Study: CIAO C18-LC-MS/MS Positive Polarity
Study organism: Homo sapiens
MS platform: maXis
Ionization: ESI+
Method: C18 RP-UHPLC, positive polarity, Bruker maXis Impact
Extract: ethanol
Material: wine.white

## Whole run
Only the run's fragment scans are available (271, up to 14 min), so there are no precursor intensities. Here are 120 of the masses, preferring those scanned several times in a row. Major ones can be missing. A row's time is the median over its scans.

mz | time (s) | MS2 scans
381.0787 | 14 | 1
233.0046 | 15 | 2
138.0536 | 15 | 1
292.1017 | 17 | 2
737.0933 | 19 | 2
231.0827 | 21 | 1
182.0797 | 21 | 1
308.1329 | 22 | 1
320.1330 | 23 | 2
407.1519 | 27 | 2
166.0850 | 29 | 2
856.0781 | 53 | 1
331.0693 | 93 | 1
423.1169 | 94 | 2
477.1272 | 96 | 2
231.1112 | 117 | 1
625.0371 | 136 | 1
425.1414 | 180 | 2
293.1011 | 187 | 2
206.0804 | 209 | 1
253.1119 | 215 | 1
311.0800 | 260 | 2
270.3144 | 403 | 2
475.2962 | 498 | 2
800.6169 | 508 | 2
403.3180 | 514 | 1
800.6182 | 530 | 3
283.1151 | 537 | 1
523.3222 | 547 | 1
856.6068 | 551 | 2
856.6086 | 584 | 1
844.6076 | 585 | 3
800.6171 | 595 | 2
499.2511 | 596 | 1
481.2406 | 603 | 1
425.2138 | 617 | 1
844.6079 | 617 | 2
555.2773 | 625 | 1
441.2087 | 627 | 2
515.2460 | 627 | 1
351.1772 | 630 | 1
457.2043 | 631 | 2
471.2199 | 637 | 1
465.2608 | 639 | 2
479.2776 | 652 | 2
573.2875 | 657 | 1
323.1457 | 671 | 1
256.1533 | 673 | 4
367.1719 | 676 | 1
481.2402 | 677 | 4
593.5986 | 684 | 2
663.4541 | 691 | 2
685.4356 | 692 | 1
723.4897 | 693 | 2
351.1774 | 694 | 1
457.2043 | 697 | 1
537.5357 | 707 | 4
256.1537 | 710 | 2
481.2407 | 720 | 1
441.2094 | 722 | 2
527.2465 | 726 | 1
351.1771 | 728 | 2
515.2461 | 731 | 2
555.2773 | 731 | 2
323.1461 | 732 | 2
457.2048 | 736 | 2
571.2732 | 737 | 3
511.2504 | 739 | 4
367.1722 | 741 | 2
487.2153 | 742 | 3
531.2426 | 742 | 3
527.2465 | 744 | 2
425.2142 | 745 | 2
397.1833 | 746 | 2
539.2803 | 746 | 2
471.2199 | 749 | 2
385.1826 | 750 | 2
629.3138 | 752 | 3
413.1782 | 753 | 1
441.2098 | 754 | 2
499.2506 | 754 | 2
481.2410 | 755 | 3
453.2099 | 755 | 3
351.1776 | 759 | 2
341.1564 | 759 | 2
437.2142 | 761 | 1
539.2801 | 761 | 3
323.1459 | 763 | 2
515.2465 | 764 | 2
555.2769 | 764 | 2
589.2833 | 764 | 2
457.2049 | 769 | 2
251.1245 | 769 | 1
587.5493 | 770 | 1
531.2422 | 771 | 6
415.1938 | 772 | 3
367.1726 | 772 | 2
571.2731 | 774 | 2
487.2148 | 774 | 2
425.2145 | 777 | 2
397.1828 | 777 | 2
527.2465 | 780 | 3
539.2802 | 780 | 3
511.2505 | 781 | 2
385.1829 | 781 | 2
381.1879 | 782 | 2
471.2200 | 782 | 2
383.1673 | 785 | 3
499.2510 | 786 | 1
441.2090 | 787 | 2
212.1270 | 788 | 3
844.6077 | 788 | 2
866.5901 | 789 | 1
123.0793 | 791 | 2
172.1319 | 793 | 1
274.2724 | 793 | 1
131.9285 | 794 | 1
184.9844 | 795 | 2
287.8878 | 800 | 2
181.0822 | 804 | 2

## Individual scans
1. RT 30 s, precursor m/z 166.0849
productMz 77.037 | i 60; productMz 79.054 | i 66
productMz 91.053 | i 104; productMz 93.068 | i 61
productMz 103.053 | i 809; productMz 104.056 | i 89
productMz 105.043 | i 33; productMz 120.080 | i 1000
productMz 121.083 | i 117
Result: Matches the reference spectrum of Phenylalanine. Formula C9H11NO2, ion [M+H]+, structure NC(Cc1ccccc1)C(=O)O.
Peaks:
- m/z 120.080 C8H10N+ phenylalanine immonium
- m/z 103.053 C8H7+ (loss of CH5NO2)
- m/z 91.053 C7H7+ benzyl/tropylium
- m/z 79.054 C6H7+ (loss of C3H5NO2)

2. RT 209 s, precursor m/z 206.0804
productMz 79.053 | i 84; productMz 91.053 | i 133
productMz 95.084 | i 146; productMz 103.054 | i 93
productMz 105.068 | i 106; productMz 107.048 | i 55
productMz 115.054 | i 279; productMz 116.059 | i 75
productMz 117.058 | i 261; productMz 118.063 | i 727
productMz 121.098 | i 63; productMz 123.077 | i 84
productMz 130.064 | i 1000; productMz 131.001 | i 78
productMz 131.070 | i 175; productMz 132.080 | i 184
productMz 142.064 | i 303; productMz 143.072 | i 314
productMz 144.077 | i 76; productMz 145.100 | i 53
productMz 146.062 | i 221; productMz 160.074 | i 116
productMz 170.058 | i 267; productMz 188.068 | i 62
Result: Level 2: Indolelactic acid | C11H11NO3 | [M+H]+ | O=C(O)C(O)Cc1c[nH]c2ccccc12. Belongs to Organoheterocyclic compounds > Indoles and derivatives.
Peaks:
- m/z 143.072 C10H9N+•
- m/z 142.064 C10H8N+ (loss of CH2O2 + H2O)
- m/z 132.080 C9H10N+ (loss of C2H2O3)
- m/z 130.064 C9H8N+ indolylmethyl (quinolinium)
- m/z 117.058 C8H7N+•
- m/z 115.054 C9H7+ (loss of C2H5NO3)
- m/z 103.054 C8H7+ (loss of C3H5NO3)
- m/z 91.053 C7H7+ (loss of C4H5NO3)

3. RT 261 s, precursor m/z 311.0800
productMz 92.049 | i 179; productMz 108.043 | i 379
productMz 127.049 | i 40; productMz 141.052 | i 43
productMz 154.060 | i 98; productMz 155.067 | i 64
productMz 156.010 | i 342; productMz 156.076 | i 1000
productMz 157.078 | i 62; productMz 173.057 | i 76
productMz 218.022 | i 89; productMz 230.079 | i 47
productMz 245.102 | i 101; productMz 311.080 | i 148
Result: [M+H]+ of C12H14N4O4S, probably Sulfadimethoxine, COc1cc(NS(=O)(=O)c2ccc(N)cc2)nc(OC)n1.
Candidates for C12H14N4O4S [M+H]+, with the chance of each:
- 79% Sulfadimethoxine, COc1cc(NS(=O)(=O)c2ccc(N)cc2)nc(OC)n1
- 9% sulphamoprine, COc1cc(OC)nc(NS(=O)(=O)c2ccc(N)cc2)n1
- 5% Sulfadoxine, COc1ncnc(NS(=O)(=O)c2ccc(N)cc2)c1OC
- 7% none of these
Peaks:
- m/z 311.080 C12H15N4O4S+ precursor
- m/z 245.102 C12H13N4O2+ (loss of H2O2S)
- m/z 218.022 C6H8N3O4S+ (loss of C6H7N)
- m/z 156.076 C6H10N3O2+ (loss of C6H5NO2S)
- m/z 156.010 C4H4N4OS+•
- m/z 154.060 C6H8N3O2+ (loss of C6H7NO2S)
- m/z 92.049 C6H6N+

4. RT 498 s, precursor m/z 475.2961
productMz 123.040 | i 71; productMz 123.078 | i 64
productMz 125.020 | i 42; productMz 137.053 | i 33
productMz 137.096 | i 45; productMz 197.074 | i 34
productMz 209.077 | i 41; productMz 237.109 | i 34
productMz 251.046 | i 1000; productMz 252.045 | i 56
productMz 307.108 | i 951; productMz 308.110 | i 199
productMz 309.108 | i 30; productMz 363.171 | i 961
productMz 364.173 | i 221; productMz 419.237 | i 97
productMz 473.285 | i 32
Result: Likely formula C28H43O4P ([M+H]+, ion C28H44O4P+). Class: Organic phosphoric acids and derivatives.
Peaks:
- m/z 419.237 C24H36O4P+ (loss of C4H8)
- m/z 363.171 C20H28O4P+ (loss of C8H16)
- m/z 307.108 C16H20O4P+ (loss of C12H24)
- m/z 251.046 C12H12O4P+
- m/z 137.096 C9H13O+

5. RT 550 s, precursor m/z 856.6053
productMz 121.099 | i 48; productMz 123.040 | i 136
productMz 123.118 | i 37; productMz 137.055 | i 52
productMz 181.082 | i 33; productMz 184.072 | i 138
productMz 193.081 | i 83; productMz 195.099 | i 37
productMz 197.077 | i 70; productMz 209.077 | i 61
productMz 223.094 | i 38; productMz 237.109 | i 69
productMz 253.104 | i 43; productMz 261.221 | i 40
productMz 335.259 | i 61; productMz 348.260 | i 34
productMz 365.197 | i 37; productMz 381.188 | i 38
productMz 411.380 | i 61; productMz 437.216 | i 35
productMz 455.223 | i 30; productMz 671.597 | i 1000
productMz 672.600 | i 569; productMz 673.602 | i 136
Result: Level 3: PS 41:3 | C47H86NO10P | [M+H]+.
Peaks:
- m/z 671.597 C44H79O4+ (loss of C3H8NO6P)
- m/z 335.259 C21H35O3+

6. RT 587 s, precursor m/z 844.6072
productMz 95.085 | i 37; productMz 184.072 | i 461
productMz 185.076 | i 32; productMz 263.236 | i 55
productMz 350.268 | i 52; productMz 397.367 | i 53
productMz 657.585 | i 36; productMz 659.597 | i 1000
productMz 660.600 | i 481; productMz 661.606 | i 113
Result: phosphatidylserine; PS 40:2; C46H86NO10P; [M+H]+.
Peaks:
- m/z 659.597 C43H79O4+ (loss of C3H8NO6P)
- m/z 397.367 C25H49O3+
- m/z 350.268 C21H36NO3+
- m/z 263.236 C18H31O+

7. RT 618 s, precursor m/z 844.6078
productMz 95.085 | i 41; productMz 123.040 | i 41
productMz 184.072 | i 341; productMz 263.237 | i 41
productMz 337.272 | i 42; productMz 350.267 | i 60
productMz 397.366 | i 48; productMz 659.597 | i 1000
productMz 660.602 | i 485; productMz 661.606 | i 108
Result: [M+H]+ of PS 40:2, C46H86NO10P (rule-based lipid annotation). Sum composition; the individual chains are not resolved.
Peaks:
- m/z 659.597 C43H79O4+ (loss of C3H8NO6P)
- m/z 397.366 C25H49O3+
- m/z 350.267 C21H36NO3+
- m/z 337.272 C21H37O3+
- m/z 263.237 C18H31O+
- m/z 95.085 C7H11+

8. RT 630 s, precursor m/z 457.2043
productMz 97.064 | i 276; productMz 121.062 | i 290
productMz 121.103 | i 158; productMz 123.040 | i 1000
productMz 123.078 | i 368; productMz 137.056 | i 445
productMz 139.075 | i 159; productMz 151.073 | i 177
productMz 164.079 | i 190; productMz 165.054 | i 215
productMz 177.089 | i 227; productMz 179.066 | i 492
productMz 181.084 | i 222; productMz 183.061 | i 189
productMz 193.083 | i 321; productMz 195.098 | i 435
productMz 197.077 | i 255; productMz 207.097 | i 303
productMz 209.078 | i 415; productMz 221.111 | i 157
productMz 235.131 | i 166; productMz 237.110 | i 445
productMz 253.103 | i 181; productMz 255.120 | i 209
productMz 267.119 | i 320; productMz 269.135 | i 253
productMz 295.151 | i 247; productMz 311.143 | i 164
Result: Likely formula C20H34O10 ([M+Na]+, ion C20H34NaO10+).
Peaks:
- m/z 269.135 C12H22NaO5+ (loss of C8H12O5)
- m/z 255.120 C11H20NaO5+
- m/z 253.103 C11H18NaO5+
- m/z 183.061 C7H12NaO4+
- m/z 151.073 C7H12NaO2+
- m/z 139.075 C8H11O2+
- m/z 97.064 C6H9O+

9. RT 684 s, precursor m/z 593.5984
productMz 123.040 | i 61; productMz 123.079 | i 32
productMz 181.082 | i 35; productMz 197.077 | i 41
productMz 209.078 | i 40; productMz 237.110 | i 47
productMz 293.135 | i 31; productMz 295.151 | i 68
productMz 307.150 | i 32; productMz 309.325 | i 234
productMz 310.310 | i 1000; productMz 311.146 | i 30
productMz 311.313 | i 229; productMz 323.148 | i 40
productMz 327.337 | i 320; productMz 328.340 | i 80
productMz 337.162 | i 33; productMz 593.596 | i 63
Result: [M+H]+ of C38H76N2O2; a weak lead is CCCCCCCCCCCCCCCCCC(=O)NCCNC(=O)CCCCCCCCCCCCCCCCC or something close to it. This scan alone may not settle the call.
Peaks:
- m/z 593.596 C38H77N2O2+ precursor
- m/z 327.337 C20H43N2O+
- m/z 310.310 C20H40NO+
- m/z 309.325 C20H41N2+

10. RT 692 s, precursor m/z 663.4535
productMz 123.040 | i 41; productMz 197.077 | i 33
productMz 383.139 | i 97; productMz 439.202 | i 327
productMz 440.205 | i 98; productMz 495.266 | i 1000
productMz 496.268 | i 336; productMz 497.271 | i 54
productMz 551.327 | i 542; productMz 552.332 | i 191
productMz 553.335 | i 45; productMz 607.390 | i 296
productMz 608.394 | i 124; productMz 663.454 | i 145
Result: Level 2: Tris(2,4-di-tert-butylphenyl)phosphate | C42H63O4P | [M+H]+ | CC(C)(C)c1ccc(OP(=O)(Oc2ccc(C(C)(C)C)cc2C(C)(C)C)Oc2ccc(C(C)(C)C)cc2C(C)(C)C)c(C(C)(C)C)c1. (Organic acids and derivatives > Organic phosphoric acids and derivatives).
Peaks:
- m/z 663.454 C42H64O4P+ precursor
- m/z 607.390 C38H56O4P+ (loss of C4H8)
- m/z 551.327 C34H48O4P+ (loss of C8H16)
- m/z 495.266 C30H40O4P+ (loss of C12H24)
- m/z 439.202 C26H32O4P+
- m/z 383.139 C22H24O4P+

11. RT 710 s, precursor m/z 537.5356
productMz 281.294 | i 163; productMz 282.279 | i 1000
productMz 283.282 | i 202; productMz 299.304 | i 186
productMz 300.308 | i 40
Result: [M+H]+ of C34H68N2O2; a weak lead is N-[2-(hexadecanoylamino)ethyl]hexadecanamide, CCCCCCCCCCCCCCCC(=O)NCCNC(=O)CCCCCCCCCCCCCCC or something close to it.
Peaks:
- m/z 299.304 C18H39N2O+
- m/z 282.279 C18H36NO+
- m/z 281.294 C18H37N2+

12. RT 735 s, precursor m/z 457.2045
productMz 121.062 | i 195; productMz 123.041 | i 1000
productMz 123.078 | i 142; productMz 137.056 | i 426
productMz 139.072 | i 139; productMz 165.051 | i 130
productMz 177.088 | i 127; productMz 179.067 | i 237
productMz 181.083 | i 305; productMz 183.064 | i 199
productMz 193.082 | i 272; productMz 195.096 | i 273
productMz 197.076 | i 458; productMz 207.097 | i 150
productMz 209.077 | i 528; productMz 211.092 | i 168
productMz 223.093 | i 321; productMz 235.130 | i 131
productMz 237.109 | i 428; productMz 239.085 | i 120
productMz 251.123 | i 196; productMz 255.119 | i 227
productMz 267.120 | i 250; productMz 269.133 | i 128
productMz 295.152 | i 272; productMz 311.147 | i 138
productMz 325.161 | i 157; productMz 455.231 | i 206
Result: Likely formula C20H34O10 ([M+Na]+, ion C20H34NaO10+). This scan alone may not settle the call.
Peaks:
- m/z 325.161 C15H26NaO6+ (loss of C5H8O4)
- m/z 311.147 C14H24NaO6+ (loss of C6H10O4)
- m/z 255.119 C11H20NaO5+
- m/z 239.085 C19H11+
- m/z 183.064 C7H12NaO4+
- m/z 139.072 C6H12NaO2+

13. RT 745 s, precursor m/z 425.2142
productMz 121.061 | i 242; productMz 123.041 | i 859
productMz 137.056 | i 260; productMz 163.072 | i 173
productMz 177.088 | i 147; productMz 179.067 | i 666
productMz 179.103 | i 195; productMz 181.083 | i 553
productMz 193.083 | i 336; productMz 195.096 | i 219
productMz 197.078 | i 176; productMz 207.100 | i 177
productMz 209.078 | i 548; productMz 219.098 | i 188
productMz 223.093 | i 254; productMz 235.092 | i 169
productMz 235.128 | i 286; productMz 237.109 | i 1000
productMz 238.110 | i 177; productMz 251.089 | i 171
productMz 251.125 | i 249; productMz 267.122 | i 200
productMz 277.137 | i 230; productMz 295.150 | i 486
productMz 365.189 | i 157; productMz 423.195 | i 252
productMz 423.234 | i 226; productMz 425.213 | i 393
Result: Likely formula C20H34O8 ([M+Na]+, ion C20H34NaO8+).
Peaks:
- m/z 425.213 C20H34NaO8+ precursor
- m/z 251.125 C12H20NaO4+ (loss of C8H14O4)
- m/z 251.089 C11H16NaO5+ (loss of C9H18O3)
- m/z 235.092 C11H16NaO4+ (loss of C9H18O4)
- m/z 219.098 C11H16NaO3+
- m/z 179.103 C9H16NaO2+

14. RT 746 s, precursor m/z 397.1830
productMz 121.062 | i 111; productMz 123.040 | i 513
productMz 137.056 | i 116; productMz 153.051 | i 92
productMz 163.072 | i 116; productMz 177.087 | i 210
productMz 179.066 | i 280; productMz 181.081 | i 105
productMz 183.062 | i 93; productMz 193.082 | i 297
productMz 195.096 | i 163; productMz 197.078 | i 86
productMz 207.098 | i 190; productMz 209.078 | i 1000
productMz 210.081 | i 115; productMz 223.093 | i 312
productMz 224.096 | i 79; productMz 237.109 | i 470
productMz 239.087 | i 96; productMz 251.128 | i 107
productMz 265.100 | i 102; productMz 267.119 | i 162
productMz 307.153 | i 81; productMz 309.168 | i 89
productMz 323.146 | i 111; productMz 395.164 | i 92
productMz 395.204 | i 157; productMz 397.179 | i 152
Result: Likely formula C18H30O8 ([M+Na]+, ion C18H30NaO8+). This scan alone may not settle the call.
Peaks:
- m/z 397.179 C18H30NaO8+ precursor
- m/z 323.146 C15H24NaO6+ (loss of C3H6O2)
- m/z 251.128 C14H19O4+
- m/z 207.098 C10H16NaO3+ (loss of C8H14O5)
- m/z 183.062 C7H12NaO4+
- m/z 153.051 C6H10NaO3+

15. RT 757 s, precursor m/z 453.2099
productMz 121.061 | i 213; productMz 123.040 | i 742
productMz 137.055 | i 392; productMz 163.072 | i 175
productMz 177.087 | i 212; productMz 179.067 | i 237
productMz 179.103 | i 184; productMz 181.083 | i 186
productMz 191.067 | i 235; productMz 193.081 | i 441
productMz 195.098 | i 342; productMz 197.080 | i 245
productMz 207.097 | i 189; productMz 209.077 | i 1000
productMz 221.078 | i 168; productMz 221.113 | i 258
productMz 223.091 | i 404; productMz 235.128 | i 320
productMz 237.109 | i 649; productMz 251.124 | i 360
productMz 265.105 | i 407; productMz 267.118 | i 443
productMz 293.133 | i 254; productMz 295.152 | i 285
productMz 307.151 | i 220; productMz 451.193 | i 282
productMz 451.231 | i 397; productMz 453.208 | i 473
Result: Likely formula C21H34O9 ([M+Na]+, ion C21H34NaO9+).
Peaks:
- m/z 453.208 C21H34NaO9+ precursor
- m/z 307.151 C15H24NaO5+ (loss of C6H10O4)
- m/z 265.105 C12H18NaO5+ (loss of C9H16O4)
- m/z 251.124 C12H20NaO4+
- m/z 221.113 C11H18NaO3+
- m/z 221.078 C10H14NaO4+
- m/z 191.067 C9H12NaO3+

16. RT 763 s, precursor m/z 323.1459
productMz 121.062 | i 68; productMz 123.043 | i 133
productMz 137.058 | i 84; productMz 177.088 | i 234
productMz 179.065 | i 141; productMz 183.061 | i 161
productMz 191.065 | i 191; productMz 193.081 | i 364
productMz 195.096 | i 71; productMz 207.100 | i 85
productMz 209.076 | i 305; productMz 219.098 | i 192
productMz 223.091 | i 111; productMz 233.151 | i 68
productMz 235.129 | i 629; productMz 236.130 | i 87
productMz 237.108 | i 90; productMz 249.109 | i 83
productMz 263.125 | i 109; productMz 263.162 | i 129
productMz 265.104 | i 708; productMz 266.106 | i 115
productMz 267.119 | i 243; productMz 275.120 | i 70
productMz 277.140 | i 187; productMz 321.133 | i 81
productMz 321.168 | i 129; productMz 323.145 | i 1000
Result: Likely formula C15H24O6 ([M+Na]+, ion C15H24NaO6+).
Peaks:
- m/z 323.145 C15H24NaO6+ precursor
- m/z 277.140 C14H22NaO4+ (loss of CH2O2)
- m/z 265.104 C12H18NaO5+ (loss of C3H6O)
- m/z 263.125 C13H20NaO4+ (loss of C2H4O2)
- m/z 249.109 C12H18NaO4+ (loss of C3H6O2)
- m/z 233.151 C13H22NaO2+ (loss of C2H2O4)
- m/z 219.098 C11H16NaO3+ (loss of C4H8O3)
- m/z 207.100 C10H16NaO3+ (loss of C5H8O3)
- m/z 183.061 C7H12NaO4+ (loss of C8H12O2)

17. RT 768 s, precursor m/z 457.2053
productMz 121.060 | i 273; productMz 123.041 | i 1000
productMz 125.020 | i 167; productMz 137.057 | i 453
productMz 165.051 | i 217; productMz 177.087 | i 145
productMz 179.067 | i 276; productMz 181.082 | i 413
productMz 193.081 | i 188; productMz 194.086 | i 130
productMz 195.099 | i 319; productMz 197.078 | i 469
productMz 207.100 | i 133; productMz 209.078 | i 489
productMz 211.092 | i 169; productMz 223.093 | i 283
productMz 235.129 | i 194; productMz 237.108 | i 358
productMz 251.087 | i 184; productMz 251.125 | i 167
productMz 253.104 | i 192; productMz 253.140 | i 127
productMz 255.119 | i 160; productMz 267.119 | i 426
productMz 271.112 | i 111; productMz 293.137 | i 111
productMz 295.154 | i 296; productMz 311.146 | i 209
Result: Likely formula C20H34O10 ([M+Na]+, ion C20H34NaO10+).
Peaks:
- m/z 311.146 C14H24NaO6+ (loss of C6H10O4)
- m/z 293.137 C14H22NaO5+ (loss of C6H12O5)
- m/z 255.119 C11H20NaO5+
- m/z 253.140 C12H22NaO4+
- m/z 253.104 C11H18NaO5+
- m/z 251.125 C12H20NaO4+
- m/z 251.087 C11H16NaO5+
- m/z 207.100 C10H16NaO3+
- m/z 125.020 C4H6NaO3+

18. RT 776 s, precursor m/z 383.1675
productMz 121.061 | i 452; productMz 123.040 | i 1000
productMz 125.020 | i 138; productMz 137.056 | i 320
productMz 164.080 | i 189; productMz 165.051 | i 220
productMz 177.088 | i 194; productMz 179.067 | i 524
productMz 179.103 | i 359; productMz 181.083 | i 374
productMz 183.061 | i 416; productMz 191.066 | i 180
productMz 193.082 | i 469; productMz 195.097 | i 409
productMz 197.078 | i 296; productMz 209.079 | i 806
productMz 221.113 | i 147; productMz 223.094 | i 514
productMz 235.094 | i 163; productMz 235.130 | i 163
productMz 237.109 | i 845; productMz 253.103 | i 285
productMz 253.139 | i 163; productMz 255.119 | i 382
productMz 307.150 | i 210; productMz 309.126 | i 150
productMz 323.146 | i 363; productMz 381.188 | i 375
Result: Likely formula C17H28O8 ([M+Na]+, ion C17H28NaO8+).
Peaks:
- m/z 323.146 C15H24NaO6+ (loss of C2H4O2)
- m/z 307.150 C15H24NaO5+ (loss of C2H4O3)
- m/z 255.119 C11H20NaO5+ (loss of C6H8O3)
- m/z 253.139 C12H22NaO4+ (loss of C5H6O4)
- m/z 253.103 C11H18NaO5+ (loss of C6H10O3)
- m/z 235.094 C11H16NaO4+ (loss of C6H12O4)
- m/z 179.103 C9H16NaO2+
- m/z 125.020 C4H6NaO3+

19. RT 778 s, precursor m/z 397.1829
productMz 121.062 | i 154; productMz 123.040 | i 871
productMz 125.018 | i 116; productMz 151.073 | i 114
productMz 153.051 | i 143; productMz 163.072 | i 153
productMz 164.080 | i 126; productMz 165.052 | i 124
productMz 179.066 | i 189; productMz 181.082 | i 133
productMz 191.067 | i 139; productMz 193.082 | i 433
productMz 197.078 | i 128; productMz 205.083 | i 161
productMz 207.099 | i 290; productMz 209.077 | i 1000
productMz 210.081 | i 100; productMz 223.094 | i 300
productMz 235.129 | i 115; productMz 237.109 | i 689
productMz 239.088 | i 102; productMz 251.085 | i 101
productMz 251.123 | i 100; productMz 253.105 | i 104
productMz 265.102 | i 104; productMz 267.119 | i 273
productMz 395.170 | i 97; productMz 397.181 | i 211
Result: Likely formula C18H30O8 ([M+Na]+, ion C18H30NaO8+).
Peaks:
- m/z 397.181 C18H30NaO8+ precursor
- m/z 239.088 C10H16NaO5+ (loss of C8H14O3)
- m/z 207.099 C10H16NaO3+ (loss of C8H14O5)
- m/z 205.083 C10H14NaO3+ (loss of C8H16O5)
- m/z 191.067 C9H12NaO3+
- m/z 151.073 C7H12NaO2+

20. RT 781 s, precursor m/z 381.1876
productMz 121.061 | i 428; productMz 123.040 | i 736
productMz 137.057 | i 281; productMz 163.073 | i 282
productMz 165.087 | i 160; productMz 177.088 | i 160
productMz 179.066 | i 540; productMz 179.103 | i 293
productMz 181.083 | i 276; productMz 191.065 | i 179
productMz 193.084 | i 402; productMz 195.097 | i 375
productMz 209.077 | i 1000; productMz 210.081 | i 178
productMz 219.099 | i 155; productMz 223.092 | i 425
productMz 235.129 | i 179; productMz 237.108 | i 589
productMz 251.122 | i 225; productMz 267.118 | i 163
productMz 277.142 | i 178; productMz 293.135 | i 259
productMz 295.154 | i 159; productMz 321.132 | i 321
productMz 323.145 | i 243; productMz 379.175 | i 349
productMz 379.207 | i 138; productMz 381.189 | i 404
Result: Likely formula C18H30O7 ([M+Na]+, ion C18H30NaO7+). This scan alone may not settle the call.
Peaks:
- m/z 381.189 C18H30NaO7+ precursor
- m/z 323.145 C15H24NaO6+ (loss of C3H6O)
- m/z 321.132 C15H22NaO6+ (loss of C3H8O)
- m/z 293.135 C14H22NaO5+ (loss of C4H8O2)
- m/z 219.099 C11H16NaO3+ (loss of C7H14O4)

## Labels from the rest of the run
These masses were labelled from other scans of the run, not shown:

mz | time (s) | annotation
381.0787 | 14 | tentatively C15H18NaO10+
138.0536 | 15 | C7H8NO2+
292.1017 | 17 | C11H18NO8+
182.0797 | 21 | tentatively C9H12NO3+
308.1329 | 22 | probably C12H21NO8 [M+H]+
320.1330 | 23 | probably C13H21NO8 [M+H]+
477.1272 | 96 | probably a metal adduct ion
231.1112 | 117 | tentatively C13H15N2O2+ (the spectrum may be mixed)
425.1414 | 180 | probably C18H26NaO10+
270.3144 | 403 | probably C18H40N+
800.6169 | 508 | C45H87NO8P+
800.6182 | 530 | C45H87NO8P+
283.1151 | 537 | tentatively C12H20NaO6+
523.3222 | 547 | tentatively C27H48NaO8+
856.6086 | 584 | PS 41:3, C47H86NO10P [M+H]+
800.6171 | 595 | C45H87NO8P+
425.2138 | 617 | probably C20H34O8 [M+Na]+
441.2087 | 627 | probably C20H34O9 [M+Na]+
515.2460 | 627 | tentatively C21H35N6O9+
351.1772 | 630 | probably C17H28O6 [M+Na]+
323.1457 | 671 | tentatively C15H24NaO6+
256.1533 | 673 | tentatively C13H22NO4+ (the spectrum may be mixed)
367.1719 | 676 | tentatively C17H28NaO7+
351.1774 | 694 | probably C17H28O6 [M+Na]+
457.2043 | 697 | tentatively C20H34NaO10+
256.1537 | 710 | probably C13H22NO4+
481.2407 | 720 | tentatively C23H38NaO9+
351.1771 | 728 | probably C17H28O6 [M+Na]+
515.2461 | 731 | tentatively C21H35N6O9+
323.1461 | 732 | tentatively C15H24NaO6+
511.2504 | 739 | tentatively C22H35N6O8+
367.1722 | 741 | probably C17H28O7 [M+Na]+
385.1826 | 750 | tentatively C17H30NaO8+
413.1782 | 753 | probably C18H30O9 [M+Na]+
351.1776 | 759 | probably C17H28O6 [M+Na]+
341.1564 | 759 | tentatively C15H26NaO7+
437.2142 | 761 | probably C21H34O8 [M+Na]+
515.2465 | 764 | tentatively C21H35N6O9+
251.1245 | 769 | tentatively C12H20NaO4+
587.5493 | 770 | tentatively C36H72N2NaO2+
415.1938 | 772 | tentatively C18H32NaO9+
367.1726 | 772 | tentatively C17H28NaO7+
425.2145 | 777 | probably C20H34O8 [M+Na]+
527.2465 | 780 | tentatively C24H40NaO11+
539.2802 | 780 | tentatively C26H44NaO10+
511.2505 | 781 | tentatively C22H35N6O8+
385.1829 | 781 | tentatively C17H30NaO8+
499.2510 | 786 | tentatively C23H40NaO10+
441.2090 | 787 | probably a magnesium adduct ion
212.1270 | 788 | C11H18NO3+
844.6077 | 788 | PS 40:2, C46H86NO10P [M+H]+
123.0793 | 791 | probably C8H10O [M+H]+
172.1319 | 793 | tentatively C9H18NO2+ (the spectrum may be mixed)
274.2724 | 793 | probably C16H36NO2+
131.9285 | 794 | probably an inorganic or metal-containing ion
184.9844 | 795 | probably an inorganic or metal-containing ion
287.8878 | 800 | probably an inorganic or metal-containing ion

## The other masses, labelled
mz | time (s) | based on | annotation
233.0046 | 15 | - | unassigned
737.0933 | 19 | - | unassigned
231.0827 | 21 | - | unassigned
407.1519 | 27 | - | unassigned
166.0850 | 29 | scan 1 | putatively Phenylalanine, C9H11NO2 [M+H]+
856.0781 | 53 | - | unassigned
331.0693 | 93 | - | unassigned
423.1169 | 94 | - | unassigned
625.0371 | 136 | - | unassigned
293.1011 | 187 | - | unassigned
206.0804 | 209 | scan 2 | putatively Indolelactic acid, C11H11NO3 [M+H]+
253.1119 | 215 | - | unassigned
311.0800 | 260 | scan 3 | likely Sulfadimethoxine, C12H14N4O4S [M+H]+, often an added standard
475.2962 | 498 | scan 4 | probably C28H43O4P [M+H]+
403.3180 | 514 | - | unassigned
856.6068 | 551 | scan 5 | PS 41:3, C47H86NO10P [M+H]+
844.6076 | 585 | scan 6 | PS 40:2, C46H86NO10P [M+H]+
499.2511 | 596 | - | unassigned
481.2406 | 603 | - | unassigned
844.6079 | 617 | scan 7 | PS 40:2, C46H86NO10P [M+H]+
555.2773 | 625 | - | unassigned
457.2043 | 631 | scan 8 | probably C20H34O10 [M+Na]+
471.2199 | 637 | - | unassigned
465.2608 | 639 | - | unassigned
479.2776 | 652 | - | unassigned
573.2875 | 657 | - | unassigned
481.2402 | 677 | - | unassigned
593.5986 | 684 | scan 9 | tentatively CCCCCCCCCCCCCCCCCC(=O)NCCNC(=O)CCCCCCCCCCCCCCCCC or an isomer, C38H76N2O2 [M+H]+, usually a lab contaminant
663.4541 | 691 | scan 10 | putatively Tris(2,4-di-tert-butylphenyl)phosphate, C42H63O4P [M+H]+, usually a lab contaminant
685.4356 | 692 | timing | probably [M+Na]+ of the molecule that gives 663.4541 (putatively Tris(2,4-di-tert-butylphenyl)phosphate), usually a lab contaminant
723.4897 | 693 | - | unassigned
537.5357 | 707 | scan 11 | tentatively N-[2-(hexadecanoylamino)ethyl]hexadecanamide or an isomer, C34H68N2O2 [M+H]+, usually a lab contaminant
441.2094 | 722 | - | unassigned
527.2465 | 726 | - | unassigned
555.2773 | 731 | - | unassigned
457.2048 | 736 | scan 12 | probably C20H34O10 [M+Na]+
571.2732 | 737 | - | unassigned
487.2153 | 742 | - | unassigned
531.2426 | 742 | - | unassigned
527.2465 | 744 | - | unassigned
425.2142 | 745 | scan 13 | probably C20H34O8 [M+Na]+
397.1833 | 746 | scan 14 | probably C18H30O8 [M+Na]+
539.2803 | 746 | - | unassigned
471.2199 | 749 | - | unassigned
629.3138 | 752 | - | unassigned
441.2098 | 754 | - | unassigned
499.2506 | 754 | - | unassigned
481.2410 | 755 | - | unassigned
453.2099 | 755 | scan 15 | probably C21H34O9 [M+Na]+
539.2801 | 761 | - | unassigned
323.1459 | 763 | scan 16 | probably C15H24O6 [M+Na]+
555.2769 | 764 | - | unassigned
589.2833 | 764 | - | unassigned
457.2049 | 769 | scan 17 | probably C20H34O10 [M+Na]+
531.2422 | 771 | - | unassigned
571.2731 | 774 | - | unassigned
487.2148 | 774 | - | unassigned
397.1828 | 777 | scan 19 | probably C18H30O8 [M+Na]+
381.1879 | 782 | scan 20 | probably C18H30O7 [M+Na]+
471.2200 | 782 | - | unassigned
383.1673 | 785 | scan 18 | probably C17H28O8 [M+Na]+
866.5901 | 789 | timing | probably [M+Na]+ of the molecule that gives 844.6077 (PS 40:2)
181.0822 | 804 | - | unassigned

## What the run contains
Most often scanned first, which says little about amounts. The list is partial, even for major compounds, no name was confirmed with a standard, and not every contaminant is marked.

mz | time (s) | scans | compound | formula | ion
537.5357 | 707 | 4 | tentatively N-[2-(hexadecanoylamino)ethyl]hexadecanamide or an isomer, usually a lab contaminant | C34H68N2O2 | [M+H]+
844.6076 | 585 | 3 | PS 40:2 | C46H86NO10P | [M+H]+
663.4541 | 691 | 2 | putatively Tris(2,4-di-tert-butylphenyl)phosphate, usually a lab contaminant | C42H63O4P | [M+H]+
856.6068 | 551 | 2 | PS 41:3 | C47H86NO10P | [M+H]+
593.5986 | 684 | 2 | tentatively CCCCCCCCCCCCCCCCCC(=O)NCCNC(=O)CCCCCCCCCCCCCCCCC or an isomer, usually a lab contaminant | C38H76N2O2 | [M+H]+
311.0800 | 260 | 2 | likely Sulfadimethoxine, often an added standard | C12H14N4O4S | [M+H]+
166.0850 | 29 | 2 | putatively Phenylalanine | C9H11NO2 | [M+H]+
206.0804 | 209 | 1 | putatively Indolelactic acid | C11H11NO3 | [M+H]+